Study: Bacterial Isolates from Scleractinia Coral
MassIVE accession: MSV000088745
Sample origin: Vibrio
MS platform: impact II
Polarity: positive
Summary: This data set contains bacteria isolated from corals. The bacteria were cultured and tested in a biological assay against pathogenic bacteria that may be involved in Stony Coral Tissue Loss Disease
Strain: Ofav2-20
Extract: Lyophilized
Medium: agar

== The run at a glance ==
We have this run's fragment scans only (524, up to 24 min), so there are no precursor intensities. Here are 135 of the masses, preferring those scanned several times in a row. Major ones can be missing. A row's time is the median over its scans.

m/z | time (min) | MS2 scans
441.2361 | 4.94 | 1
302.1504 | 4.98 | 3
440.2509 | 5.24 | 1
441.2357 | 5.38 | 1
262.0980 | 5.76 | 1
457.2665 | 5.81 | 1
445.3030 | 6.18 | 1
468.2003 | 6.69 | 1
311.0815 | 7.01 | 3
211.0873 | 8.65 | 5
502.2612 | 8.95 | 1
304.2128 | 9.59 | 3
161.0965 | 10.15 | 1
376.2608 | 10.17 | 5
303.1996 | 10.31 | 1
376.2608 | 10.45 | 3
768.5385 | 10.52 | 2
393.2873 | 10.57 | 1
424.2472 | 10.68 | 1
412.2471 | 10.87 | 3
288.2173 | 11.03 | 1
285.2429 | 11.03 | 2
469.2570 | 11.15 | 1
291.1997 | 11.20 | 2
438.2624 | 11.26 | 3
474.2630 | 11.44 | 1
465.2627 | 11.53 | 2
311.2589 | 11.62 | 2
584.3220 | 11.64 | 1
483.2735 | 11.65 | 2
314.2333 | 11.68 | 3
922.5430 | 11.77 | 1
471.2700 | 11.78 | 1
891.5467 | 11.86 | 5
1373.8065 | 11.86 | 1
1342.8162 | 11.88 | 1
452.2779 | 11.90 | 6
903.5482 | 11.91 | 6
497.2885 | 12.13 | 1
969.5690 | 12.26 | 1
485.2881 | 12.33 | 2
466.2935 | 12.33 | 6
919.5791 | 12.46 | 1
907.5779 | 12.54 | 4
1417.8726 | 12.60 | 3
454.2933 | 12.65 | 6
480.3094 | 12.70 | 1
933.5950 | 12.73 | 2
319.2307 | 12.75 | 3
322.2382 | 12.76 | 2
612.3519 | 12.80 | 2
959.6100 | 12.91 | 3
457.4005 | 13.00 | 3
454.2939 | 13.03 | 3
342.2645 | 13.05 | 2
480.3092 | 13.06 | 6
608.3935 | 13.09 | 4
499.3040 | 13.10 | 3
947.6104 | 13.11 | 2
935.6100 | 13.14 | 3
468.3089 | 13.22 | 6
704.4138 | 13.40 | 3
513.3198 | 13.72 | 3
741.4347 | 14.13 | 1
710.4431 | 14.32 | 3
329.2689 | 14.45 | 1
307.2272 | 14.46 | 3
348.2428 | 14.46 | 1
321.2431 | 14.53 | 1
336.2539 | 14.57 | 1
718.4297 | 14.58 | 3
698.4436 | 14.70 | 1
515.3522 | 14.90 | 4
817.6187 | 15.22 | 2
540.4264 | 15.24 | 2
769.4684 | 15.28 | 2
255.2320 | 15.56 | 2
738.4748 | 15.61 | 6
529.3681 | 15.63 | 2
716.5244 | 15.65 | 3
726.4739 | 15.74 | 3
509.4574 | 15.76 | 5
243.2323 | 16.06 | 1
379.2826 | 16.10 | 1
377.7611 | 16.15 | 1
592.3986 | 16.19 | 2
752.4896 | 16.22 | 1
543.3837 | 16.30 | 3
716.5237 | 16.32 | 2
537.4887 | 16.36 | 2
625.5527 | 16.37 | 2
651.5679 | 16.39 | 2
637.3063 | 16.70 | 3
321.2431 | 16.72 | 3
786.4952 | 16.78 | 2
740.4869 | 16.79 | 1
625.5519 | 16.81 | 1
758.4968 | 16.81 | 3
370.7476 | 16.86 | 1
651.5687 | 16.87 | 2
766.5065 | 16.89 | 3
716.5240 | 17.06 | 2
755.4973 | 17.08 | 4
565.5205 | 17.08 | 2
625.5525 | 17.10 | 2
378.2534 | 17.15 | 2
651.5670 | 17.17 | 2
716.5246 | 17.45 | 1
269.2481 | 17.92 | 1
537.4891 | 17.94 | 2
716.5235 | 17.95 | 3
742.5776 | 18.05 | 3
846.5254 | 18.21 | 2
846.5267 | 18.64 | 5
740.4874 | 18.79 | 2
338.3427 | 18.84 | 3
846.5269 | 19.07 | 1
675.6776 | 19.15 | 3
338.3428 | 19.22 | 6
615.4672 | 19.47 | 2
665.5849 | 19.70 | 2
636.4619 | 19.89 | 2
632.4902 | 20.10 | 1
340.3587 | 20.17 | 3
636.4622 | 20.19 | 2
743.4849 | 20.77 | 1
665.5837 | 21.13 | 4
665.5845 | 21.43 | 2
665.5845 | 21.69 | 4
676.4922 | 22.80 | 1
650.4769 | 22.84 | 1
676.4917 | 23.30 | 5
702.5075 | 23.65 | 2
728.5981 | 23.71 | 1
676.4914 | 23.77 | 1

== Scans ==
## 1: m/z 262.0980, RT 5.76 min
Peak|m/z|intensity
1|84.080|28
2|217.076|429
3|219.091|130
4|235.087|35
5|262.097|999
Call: [M+H]+ of C16H11N3O; best candidate, uncertain: 10H-indolo[3,2-b]quinoline-11-carboxamide, NC(=O)c1c2ccccc2nc2c1[nH]c1ccccc12.
Assigned peaks: m/z 262.097 precursor; m/z 235.087 C15H11N2O+ (HCN lost); m/z 219.091 C15H11N2+ (HNCO lost); m/z 217.076 C15H9N2+ (CH3NO lost)
Candidates for C16H11N3O [M+H]+, with the chance of each: 10H-indolo[3,2-b]quinoline-11-carboxamide, NC(=O)c1c2ccccc2nc2c1[nH]c1ccccc12 63%; not listed 37%

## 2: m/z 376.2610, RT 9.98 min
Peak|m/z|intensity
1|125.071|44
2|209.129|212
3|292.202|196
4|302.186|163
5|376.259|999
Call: [M+H]+ of C21H33N3O3, probably CC(C)(C)C(=O)Nc1cc(NC(=O)C(C)(C)C)cc(NC(=O)C(C)(C)C)c1.
Assigned peaks: m/z 376.259 precursor; m/z 302.186 C17H24N3O2+ (C4H10O lost); m/z 292.202 C16H26N3O2+ (*Nc1cc(NC(=O)C(C)(C)C)cc(NC(=O)C(C)(C)C)c1); m/z 209.129 C11H17N2O2+ (C10H17NO lost); m/z 125.071 C6H9N2O+
Candidates for C21H33N3O3 [M+H]+, with the chance of each: CC(C)(C)C(=O)Nc1cc(NC(=O)C(C)(C)C)cc(NC(=O)C(C)(C)C)c1 72%; not listed 28%

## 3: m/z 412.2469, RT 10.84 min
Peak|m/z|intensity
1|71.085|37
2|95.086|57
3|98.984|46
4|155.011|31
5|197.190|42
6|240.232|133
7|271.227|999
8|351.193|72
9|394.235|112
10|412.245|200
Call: Level 3: LPE 13:0 | C18H38NO7P | [M+H]+. The spectrum gives chain length, not branching or attachment site.
Assigned peaks: m/z 412.245 precursor; m/z 394.235 C18H37NO6P+ (H2O lost); m/z 351.193 C16H32O6P+ (C2H7NO lost); m/z 271.227 C16H31O3+ (C2H8NO4P lost); m/z 240.232 C15H30NO+ (C3H9O6P lost); m/z 197.190 C13H25O+; m/z 98.984 H4O4P+; m/z 95.086 C7H11+

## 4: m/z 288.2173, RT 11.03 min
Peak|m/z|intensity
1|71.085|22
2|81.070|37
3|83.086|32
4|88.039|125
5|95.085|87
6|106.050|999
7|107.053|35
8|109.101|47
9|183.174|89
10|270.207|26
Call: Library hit: CCCCCCCCCCCC(=O)NC(CO)C(=O)O; C15H29NO4; [M+H]+. Chain, branch and double-bond positions are not determined.
Assigned peaks: m/z 270.207 C15H28NO3+ (H2O lost); m/z 183.174 C12H23O+ (C3H7NO3 lost); m/z 109.101 C8H13+ (C7H17NO4 lost); m/z 106.050 C3H8NO3+ (C12H22O lost); m/z 95.085 C7H11+ (C8H19NO4 lost); m/z 88.039 C3H6NO2+; m/z 83.086 C6H11+; m/z 81.070 C6H9+

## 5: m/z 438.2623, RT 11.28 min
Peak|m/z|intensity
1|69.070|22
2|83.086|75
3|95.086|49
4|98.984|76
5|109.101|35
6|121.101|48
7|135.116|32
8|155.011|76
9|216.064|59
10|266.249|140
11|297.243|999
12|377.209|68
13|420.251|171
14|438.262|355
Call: Level 3: LPE 15:1 | C20H40NO7P | [M+H]+. The chain is known only by its carbons and double bonds.
Assigned peaks: m/z 438.262 precursor; m/z 420.251 C20H39NO6P+ (H2O lost); m/z 377.209 C18H34O6P+ (C2H7NO lost); m/z 297.243 C18H33O3+ (C2H8NO4P lost); m/z 216.064 C5H15NO6P+; m/z 155.011 C3H8O5P+; m/z 121.101 C9H13+; m/z 98.984 H4O4P+; m/z 95.086 C7H11+; m/z 83.086 C6H11+

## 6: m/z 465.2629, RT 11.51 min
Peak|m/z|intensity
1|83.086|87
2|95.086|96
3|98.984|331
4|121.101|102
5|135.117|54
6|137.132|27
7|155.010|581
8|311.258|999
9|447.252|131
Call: A weak lead: LPG 16:1, C22H43O9P, [M+H-H2O]+.
Assigned peaks: m/z 311.258 C19H35O3+ (C3H7O5P lost); m/z 155.010 C3H8O5P+; m/z 135.117 C10H15+; m/z 121.101 C9H13+; m/z 98.984 H4O4P+; m/z 95.086 C7H11+; m/z 83.086 C6H11+

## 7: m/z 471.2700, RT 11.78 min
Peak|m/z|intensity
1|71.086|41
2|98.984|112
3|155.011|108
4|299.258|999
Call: A weak lead: LPG 15:0, C21H43O9P, [M+H]+.
Assigned peaks: m/z 299.258 C18H35O3+ (C3H9O6P lost); m/z 98.984 H4O4P+; m/z 71.086 C5H11+

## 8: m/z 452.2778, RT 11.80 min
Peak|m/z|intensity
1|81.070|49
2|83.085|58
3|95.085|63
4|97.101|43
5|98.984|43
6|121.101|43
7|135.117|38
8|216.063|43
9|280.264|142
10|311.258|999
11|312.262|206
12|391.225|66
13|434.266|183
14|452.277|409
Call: [M+H]+ of LPE 16:1, C21H42NO7P (rule-based lipid annotation). Double-bond position and branching are not determined.
Assigned peaks: m/z 452.277 precursor; m/z 434.266 C21H41NO6P+ (H2O lost); m/z 391.225 C19H36O6P+ (C2H7NO lost); m/z 311.258 C19H35O3+ (C2H8NO4P lost); m/z 280.264 C18H34NO+ (C3H9O6P lost); m/z 216.063 C5H15NO6P+; m/z 121.101 C9H13+; m/z 98.984 H4O4P+; m/z 97.101 C7H13+; m/z 95.085 C7H11+; m/z 83.085 C6H11+; m/z 81.070 C6H9+

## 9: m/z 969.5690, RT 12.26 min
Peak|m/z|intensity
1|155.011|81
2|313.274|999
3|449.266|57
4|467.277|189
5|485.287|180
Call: A weak lead: LPG 16:0, C22H45O9P, [2M+H]+. Another ion of the same compound would help confirm this.
Assigned peaks: m/z 485.287 C22H46O9P+; m/z 467.277 C22H44O8P+; m/z 449.266 C22H42O7P+; m/z 313.274 C19H37O3+; m/z 155.011 C3H8O5P+

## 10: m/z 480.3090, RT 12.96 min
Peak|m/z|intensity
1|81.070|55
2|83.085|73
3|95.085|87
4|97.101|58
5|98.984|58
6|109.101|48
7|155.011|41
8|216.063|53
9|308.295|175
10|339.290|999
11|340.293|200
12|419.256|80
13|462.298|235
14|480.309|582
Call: Level 3: LPE 18:1 | C23H46NO7P | [M+H]+.
Assigned peaks: m/z 480.309 precursor; m/z 462.298 C23H45NO6P+ (H2O lost); m/z 419.256 C21H40O6P+ (C2H7NO lost); m/z 339.290 C21H39O3+ (C2H8NO4P lost); m/z 308.295 C20H38NO+ (C3H9O6P lost); m/z 216.063 C5H15NO6P+; m/z 155.011 C3H8O5P+; m/z 109.101 C8H13+; m/z 98.984 H4O4P+; m/z 97.101 C7H13+; m/z 95.085 C7H11+; m/z 83.085 C6H11+; m/z 81.070 C6H9+

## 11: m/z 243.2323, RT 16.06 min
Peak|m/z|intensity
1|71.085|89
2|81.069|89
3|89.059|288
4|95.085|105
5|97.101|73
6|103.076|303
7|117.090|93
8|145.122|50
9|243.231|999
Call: [M+H]+ of C15H30O2; probably Pentadecanoic acid, CCCCCCCCCCCCCCC(=O)O or a near isomer. Class: Fatty Acyls.
Assigned peaks: m/z 243.231 precursor; m/z 145.122 C8H17O2+ (C7H14 lost); m/z 117.090 C6H13O2+ (C9H18 lost); m/z 103.076 C5H11O2+ (C10H20 lost); m/z 97.101 C7H13+ (C8H18O2 lost); m/z 95.085 C7H11+; m/z 81.069 C6H9+; m/z 71.085 C5H11+ (C10H20O2 lost)
Candidates for C15H30O2 [M+H]+, with the chance of each: Pentadecanoic acid, CCCCCCCCCCCCCCC(=O)O 39%; Methyl tetradecanoate, CCCCCCCCCCCCCC(=O)OC 7%; not listed 54%

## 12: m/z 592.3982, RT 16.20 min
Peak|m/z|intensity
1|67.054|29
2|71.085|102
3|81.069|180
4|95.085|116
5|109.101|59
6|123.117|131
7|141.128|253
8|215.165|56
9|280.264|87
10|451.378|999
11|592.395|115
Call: [M+H]+ of PE 25:1, C30H58NO8P (rule-based lipid annotation). Sum composition; the individual chains are not resolved.
Assigned peaks: m/z 592.395 precursor; m/z 451.378 C28H51O4+ (C2H8NO4P lost); m/z 280.264 C18H34NO+; m/z 141.128 C9H17O+; m/z 123.117 C9H15+; m/z 109.101 C8H13+; m/z 95.085 C7H11+; m/z 81.069 C6H9+; m/z 71.085 C5H11+

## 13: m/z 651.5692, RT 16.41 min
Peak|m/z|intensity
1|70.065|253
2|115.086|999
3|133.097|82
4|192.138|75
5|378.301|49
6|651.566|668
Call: Tentatively CCCCCCCCC=CCCCCCCCCCCCC(=O)OC(CCCCC)CCCCCC(=O)NC(CCCN)C(=O)O or a related isomer (C39H74N2O5, [M+H]+).
Assigned peaks: m/z 651.566 precursor; m/z 378.301 C23H40NO3+; m/z 192.138 C12H18NO+; m/z 133.097 C5H13N2O2+; m/z 115.086 C5H11N2O+; m/z 70.065 C4H8N+

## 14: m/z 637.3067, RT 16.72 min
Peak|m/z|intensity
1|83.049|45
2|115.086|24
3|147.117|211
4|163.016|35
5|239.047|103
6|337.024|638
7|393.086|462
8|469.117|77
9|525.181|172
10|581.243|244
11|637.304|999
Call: [M+H]+ of C33H50O8P2; best candidate, uncertain: CC(C)(C)c1ccc(OP2(=O)OCC3(CO2)COP(=O)(Oc2ccc(C(C)(C)C)cc2C(C)(C)C)OC3)c(C(C)(C)C)c1.
Assigned peaks: m/z 637.304 precursor; m/z 581.243 C29H43O8P2+ (C4H8 lost); m/z 525.181 C25H35O8P2+ (C8H16 lost); m/z 469.117 C21H27O8P2+ (C12H24 lost); m/z 393.086 C15H23O8P2+; m/z 337.024 C11H15O8P2+; m/z 239.047 C11H12O4P+; m/z 163.016 C5H8O4P+; m/z 147.117 C11H15+; m/z 83.049 C5H7O+
Candidates for C33H50O8P2 [M+H]+, with the chance of each: CC(C)(C)c1ccc(OP2(=O)OCC3(CO2)COP(=O)(Oc2ccc(C(C)(C)C)cc2C(C)(C)C)OC3)c(C(C)(C)C)c1 64%; not listed 36%

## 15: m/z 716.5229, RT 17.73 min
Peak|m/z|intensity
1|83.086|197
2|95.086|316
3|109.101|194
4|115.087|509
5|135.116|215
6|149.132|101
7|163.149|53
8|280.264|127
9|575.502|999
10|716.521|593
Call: [M+H]+ of PE 34:2, C39H74NO8P (rule-based lipid annotation). Sum composition; the individual chains are not resolved.
Assigned peaks: m/z 716.521 precursor; m/z 575.502 C37H67O4+ (C2H8NO4P lost); m/z 163.149 C12H19+; m/z 149.132 C11H17+; m/z 135.116 C10H15+; m/z 109.101 C8H13+; m/z 95.086 C7H11+; m/z 83.086 C6H11+

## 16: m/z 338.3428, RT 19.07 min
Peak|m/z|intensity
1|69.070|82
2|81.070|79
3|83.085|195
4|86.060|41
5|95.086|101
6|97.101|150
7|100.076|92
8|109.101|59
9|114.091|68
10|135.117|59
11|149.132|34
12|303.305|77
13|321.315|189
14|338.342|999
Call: Level 3: C22H43NO | [M+H]+ | FA 22:1 amide or isomer.
Assigned peaks: m/z 338.342 precursor; m/z 321.315 C22H41O+ (NH3 lost); m/z 303.305 C22H39+ (H2O + NH3 lost); m/z 149.132 C11H17+; m/z 135.117 C10H15+; m/z 114.091 C6H12NO+; m/z 109.101 C8H13+; m/z 100.076 C5H10NO+; m/z 97.101 C7H13+; m/z 95.086 C7H11+; m/z 86.060 C4H8NO+; m/z 83.085 C6H11+; m/z 81.070 C6H9+; m/z 69.070 C5H9+

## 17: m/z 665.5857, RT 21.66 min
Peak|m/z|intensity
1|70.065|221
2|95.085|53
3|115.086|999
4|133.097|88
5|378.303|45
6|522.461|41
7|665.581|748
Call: Tentatively CCCCCCCCCC=CCCCCCCCCCC(=O)OC(CCCCCC)CCCCCCC(=O)NC(CCCN)C(=O)O or a related isomer (C40H76N2O5, [M+H]+).
Assigned peaks: m/z 665.581 precursor; m/z 133.097 C5H13N2O2+; m/z 115.086 C5H11N2O+; m/z 95.085 C7H11+; m/z 70.065 C4H8N+

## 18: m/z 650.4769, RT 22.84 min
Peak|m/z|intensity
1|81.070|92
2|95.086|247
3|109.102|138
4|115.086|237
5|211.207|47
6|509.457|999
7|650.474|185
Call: [M+H]+ of PE 29:0, C34H68NO8P (rule-based lipid annotation). Sum composition; the individual chains are not resolved.
Assigned peaks: m/z 650.474 precursor; m/z 509.457 C32H61O4+ (C2H8NO4P lost); m/z 109.102 C8H13+; m/z 95.086 C7H11+; m/z 81.070 C6H9+

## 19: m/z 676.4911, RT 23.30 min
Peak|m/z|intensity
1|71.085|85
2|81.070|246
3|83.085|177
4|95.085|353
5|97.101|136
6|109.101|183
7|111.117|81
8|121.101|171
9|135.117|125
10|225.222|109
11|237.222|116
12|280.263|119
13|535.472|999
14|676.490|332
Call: PE 31:1, C36H70NO8P, [M+H]+; phosphatidylethanolamine by its class-specific fragments.
Assigned peaks: m/z 676.490 precursor; m/z 535.472 C34H63O4+ (C2H8NO4P lost); m/z 280.263 C18H34NO+; m/z 225.222 C15H29O+; m/z 135.117 C10H15+; m/z 121.101 C9H13+; m/z 111.117 C8H15+; m/z 109.101 C8H13+; m/z 97.101 C7H13+; m/z 95.085 C7H11+; m/z 83.085 C6H11+; m/z 81.070 C6H9+; m/z 71.085 C5H11+

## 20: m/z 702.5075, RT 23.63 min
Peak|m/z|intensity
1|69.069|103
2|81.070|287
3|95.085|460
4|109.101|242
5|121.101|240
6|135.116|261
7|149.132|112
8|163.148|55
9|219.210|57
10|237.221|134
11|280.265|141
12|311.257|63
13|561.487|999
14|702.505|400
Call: [M+H]+ of PE 33:2, C38H72NO8P (rule-based lipid annotation).
Assigned peaks: m/z 702.505 precursor; m/z 561.487 C36H65O4+ (C2H8NO4P lost); m/z 311.257 C19H35O3+; m/z 237.221 C16H29O+; m/z 219.210 C16H27+; m/z 163.148 C12H19+; m/z 149.132 C11H17+; m/z 135.116 C10H15+; m/z 121.101 C9H13+; m/z 109.101 C8H13+; m/z 95.085 C7H11+; m/z 81.070 C6H9+; m/z 69.069 C5H9+

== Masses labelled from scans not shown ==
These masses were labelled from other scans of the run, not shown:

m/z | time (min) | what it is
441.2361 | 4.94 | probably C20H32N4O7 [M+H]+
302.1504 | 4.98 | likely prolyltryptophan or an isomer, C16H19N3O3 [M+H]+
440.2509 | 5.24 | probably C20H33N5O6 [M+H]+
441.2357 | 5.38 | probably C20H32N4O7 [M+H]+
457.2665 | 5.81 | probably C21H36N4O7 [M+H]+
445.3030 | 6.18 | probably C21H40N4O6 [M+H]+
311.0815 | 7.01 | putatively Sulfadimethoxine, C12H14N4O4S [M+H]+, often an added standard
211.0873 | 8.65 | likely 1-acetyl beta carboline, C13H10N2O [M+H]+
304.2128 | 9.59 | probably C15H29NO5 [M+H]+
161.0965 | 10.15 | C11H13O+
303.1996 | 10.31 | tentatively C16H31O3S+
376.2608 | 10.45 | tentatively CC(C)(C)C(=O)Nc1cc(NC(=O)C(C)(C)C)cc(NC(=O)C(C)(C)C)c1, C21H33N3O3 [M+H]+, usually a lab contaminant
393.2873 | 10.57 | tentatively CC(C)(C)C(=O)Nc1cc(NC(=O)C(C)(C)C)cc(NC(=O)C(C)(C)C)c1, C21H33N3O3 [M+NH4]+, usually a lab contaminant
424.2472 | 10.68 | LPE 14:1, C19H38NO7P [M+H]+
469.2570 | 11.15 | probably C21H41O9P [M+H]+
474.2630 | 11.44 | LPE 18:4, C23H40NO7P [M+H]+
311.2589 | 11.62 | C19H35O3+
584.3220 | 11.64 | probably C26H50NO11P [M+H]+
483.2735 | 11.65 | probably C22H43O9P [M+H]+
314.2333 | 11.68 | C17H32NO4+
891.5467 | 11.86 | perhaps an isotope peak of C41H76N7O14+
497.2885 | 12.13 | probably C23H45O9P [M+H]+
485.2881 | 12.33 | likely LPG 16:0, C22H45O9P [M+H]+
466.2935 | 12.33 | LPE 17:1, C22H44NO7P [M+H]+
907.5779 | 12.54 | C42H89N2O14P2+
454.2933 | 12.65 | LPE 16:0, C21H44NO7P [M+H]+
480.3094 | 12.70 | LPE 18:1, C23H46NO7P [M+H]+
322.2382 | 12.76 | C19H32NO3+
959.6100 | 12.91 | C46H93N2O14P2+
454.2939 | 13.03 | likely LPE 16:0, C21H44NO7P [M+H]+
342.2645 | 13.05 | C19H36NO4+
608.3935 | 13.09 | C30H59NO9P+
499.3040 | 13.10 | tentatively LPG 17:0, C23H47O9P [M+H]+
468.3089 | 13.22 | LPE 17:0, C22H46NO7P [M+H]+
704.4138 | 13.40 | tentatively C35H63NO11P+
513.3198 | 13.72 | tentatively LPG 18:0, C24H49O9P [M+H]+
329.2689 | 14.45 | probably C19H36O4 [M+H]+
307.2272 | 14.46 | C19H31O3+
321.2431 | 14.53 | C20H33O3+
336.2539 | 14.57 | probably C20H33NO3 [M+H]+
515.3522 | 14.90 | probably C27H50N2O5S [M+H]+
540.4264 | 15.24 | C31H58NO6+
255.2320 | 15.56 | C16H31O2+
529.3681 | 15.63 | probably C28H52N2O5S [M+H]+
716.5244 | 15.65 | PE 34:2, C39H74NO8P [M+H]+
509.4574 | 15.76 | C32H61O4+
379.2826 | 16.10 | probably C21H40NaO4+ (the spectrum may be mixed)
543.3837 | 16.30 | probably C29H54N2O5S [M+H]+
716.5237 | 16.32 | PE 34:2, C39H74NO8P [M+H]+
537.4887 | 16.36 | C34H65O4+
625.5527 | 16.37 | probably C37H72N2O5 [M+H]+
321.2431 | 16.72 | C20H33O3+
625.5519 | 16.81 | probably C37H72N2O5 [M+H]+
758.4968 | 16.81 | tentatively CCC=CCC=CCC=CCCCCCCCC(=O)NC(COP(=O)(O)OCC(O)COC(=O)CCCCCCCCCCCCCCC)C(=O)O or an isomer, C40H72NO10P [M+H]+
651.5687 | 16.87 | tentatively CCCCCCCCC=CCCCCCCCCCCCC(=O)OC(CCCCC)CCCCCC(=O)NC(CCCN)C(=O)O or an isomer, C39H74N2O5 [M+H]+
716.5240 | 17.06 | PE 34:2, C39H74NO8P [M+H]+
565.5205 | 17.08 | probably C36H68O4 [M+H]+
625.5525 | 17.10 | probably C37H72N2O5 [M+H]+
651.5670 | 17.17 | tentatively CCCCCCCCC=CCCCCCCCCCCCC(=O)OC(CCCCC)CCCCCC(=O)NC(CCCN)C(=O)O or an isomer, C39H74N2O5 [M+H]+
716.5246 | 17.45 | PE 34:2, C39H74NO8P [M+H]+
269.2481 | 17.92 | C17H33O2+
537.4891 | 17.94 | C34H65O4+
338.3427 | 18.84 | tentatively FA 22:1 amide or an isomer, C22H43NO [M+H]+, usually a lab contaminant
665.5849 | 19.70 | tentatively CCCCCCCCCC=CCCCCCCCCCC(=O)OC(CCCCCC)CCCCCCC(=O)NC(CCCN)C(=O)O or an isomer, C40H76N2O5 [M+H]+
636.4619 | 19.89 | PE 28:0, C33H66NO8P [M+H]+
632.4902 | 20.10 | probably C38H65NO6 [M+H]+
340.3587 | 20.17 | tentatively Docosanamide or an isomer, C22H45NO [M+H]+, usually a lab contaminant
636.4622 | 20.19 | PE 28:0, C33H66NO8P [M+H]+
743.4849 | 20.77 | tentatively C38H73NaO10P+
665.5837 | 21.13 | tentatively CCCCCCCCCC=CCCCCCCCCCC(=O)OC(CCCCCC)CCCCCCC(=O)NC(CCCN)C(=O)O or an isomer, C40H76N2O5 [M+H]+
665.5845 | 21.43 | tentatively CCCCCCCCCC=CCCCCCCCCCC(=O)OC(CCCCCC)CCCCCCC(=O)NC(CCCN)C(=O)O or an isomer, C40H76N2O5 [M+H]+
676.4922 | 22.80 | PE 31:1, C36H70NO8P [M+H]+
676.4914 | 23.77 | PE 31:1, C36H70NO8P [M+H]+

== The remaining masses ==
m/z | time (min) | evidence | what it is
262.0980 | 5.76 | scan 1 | tentatively 10H-indolo[3,2-b]quinoline-11-carboxamide, C16H11N3O [M+H]+
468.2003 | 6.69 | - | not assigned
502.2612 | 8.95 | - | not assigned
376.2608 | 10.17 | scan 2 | likely CC(C)(C)C(=O)Nc1cc(NC(=O)C(C)(C)C)cc(NC(=O)C(C)(C)C)c1, C21H33N3O3 [M+H]+, usually a lab contaminant
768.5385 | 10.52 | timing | probably [2M+NH4]+ of the molecule that gives 376.2608 (C21H33N3O3), usually a lab contaminant
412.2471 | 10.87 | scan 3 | LPE 13:0, C18H38NO7P [M+H]+
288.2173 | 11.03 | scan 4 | putatively CCCCCCCCCCCC(=O)NC(CO)C(=O)O or an isomer, C15H29NO4 [M+H]+
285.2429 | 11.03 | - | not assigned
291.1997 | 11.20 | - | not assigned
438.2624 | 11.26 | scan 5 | LPE 15:1, C20H40NO7P [M+H]+
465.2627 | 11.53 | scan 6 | tentatively LPG 16:1, C22H43O9P [M+H-H2O]+
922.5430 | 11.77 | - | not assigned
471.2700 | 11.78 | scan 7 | tentatively LPG 15:0, C21H43O9P [M+H]+
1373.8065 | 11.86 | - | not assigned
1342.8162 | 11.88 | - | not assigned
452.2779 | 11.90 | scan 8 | LPE 16:1, C21H42NO7P [M+H]+
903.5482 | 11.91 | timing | probably [2M+H]+ of the molecule that gives 452.2779 (LPE 16:1)
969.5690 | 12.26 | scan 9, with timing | probably [2M+H]+ of the molecule that gives 485.2881 (likely LPG 16:0)
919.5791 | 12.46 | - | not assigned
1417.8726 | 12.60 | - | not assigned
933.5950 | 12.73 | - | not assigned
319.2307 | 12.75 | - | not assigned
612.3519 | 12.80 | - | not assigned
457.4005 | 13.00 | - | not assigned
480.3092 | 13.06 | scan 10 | LPE 18:1, C23H46NO7P [M+H]+
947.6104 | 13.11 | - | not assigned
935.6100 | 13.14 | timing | probably [2M+H]+ of the molecule that gives 468.3089 (LPE 17:0)
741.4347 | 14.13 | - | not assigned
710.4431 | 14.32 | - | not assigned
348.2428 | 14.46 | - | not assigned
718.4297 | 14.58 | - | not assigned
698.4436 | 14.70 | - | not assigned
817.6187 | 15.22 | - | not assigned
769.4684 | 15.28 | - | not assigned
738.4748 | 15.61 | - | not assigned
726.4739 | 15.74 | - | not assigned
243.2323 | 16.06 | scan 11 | likely Pentadecanoic acid or an isomer, C15H30O2 [M+H]+
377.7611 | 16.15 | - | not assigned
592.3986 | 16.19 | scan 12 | PE 25:1, C30H58NO8P [M+H]+
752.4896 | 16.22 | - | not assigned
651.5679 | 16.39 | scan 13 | tentatively CCCCCCCCC=CCCCCCCCCCCCC(=O)OC(CCCCC)CCCCCC(=O)NC(CCCN)C(=O)O or an isomer, C39H74N2O5 [M+H]+
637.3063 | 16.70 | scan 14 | tentatively CC(C)(C)c1ccc(OP2(=O)OCC3(CO2)COP(=O)(Oc2ccc(C(C)(C)C)cc2C(C)(C)C)OC3)c(C(C)(C)C)c1, C33H50O8P2 [M+H]+, usually a lab contaminant
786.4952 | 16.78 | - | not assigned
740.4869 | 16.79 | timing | probably [M+H-H2O]+ of the molecule that gives 758.4968 (C40H72NO10P)
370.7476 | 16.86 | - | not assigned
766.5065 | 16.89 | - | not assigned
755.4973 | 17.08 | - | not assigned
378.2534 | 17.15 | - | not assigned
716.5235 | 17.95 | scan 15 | PE 34:2, C39H74NO8P [M+H]+
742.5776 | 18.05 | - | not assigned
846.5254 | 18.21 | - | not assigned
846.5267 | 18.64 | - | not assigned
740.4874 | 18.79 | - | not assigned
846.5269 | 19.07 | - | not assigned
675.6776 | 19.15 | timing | probably [2M+H]+ of the molecule that gives 338.3428 (tentatively FA 22:1 amide or an isomer), usually a lab contaminant
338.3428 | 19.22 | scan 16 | tentatively FA 22:1 amide or an isomer, C22H43NO [M+H]+, usually a lab contaminant
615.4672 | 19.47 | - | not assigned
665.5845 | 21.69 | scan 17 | tentatively CCCCCCCCCC=CCCCCCCCCCC(=O)OC(CCCCCC)CCCCCCC(=O)NC(CCCN)C(=O)O or an isomer, C40H76N2O5 [M+H]+
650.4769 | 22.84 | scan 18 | PE 29:0, C34H68NO8P [M+H]+
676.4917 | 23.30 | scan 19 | PE 31:1, C36H70NO8P [M+H]+
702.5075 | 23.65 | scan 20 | PE 33:2, C38H72NO8P [M+H]+
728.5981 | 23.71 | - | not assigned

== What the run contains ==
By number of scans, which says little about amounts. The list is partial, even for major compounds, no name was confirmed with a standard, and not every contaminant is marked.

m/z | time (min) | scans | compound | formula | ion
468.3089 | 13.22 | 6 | LPE 17:0 | C22H46NO7P | [M+H]+
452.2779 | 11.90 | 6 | LPE 16:1 | C21H42NO7P | [M+H]+
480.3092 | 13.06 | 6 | LPE 18:1 | C23H46NO7P | [M+H]+
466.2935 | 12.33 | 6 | LPE 17:1 | C22H44NO7P | [M+H]+
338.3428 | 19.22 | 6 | tentatively FA 22:1 amide or an isomer, usually a lab contaminant | C22H43NO | [M+H]+
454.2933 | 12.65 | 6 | LPE 16:0 | C21H44NO7P | [M+H]+
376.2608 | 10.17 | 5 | likely CC(C)(C)C(=O)Nc1cc(NC(=O)C(C)(C)C)cc(NC(=O)C(C)(C)C)c1, usually a lab contaminant | C21H33N3O3 | [M+H]+
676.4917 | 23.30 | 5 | PE 31:1 | C36H70NO8P | [M+H]+
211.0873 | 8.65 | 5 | likely 1-acetyl beta carboline | C13H10N2O | [M+H]+
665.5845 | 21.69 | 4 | tentatively CCCCCCCCCC=CCCCCCCCCCC(=O)OC(CCCCCC)CCCCCCC(=O)NC(CCCN)C(=O)O or an isomer | C40H76N2O5 | [M+H]+
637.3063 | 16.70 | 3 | tentatively CC(C)(C)c1ccc(OP2(=O)OCC3(CO2)COP(=O)(Oc2ccc(C(C)(C)C)cc2C(C)(C)C)OC3)c(C(C)(C)C)c1, usually a lab contaminant | C33H50O8P2 | [M+H]+
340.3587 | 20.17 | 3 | tentatively Docosanamide or an isomer, usually a lab contaminant | C22H45NO | [M+H]+
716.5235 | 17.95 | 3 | PE 34:2 | C39H74NO8P | [M+H]+
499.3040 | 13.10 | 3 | tentatively LPG 17:0 | C23H47O9P | [M+H]+
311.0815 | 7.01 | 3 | putatively Sulfadimethoxine, often an added standard | C12H14N4O4S | [M+H]+
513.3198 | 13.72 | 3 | tentatively LPG 18:0 | C24H49O9P | [M+H]+
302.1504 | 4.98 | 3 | likely prolyltryptophan or an isomer | C16H19N3O3 | [M+H]+
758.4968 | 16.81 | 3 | tentatively CCC=CCC=CCC=CCCCCCCCC(=O)NC(COP(=O)(O)OCC(O)COC(=O)CCCCCCCCCCCCCCC)C(=O)O or an isomer | C40H72NO10P | [M+H]+
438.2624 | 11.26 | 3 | LPE 15:1 | C20H40NO7P | [M+H]+
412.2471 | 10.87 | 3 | LPE 13:0 | C18H38NO7P | [M+H]+
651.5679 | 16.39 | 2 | tentatively CCCCCCCCC=CCCCCCCCCCCCC(=O)OC(CCCCC)CCCCCC(=O)NC(CCCN)C(=O)O or an isomer | C39H74N2O5 | [M+H]+
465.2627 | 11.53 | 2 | tentatively LPG 16:1 | C22H43O9P | [M+H-H2O]+
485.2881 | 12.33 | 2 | likely LPG 16:0 | C22H45O9P | [M+H]+
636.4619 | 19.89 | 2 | PE 28:0 | C33H66NO8P | [M+H]+
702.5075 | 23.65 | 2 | PE 33:2 | C38H72NO8P | [M+H]+
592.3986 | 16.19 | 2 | PE 25:1 | C30H58NO8P | [M+H]+
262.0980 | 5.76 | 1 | tentatively 10H-indolo[3,2-b]quinoline-11-carboxamide | C16H11N3O | [M+H]+
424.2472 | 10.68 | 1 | LPE 14:1 | C19H38NO7P | [M+H]+
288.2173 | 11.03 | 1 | putatively CCCCCCCCCCCC(=O)NC(CO)C(=O)O or an isomer | C15H29NO4 | [M+H]+
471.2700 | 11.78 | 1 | tentatively LPG 15:0 | C21H43O9P | [M+H]+
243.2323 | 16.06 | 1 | likely Pentadecanoic acid or an isomer | C15H30O2 | [M+H]+
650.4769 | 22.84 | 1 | PE 29:0 | C34H68NO8P | [M+H]+
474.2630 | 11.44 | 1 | LPE 18:4 | C23H40NO7P | [M+H]+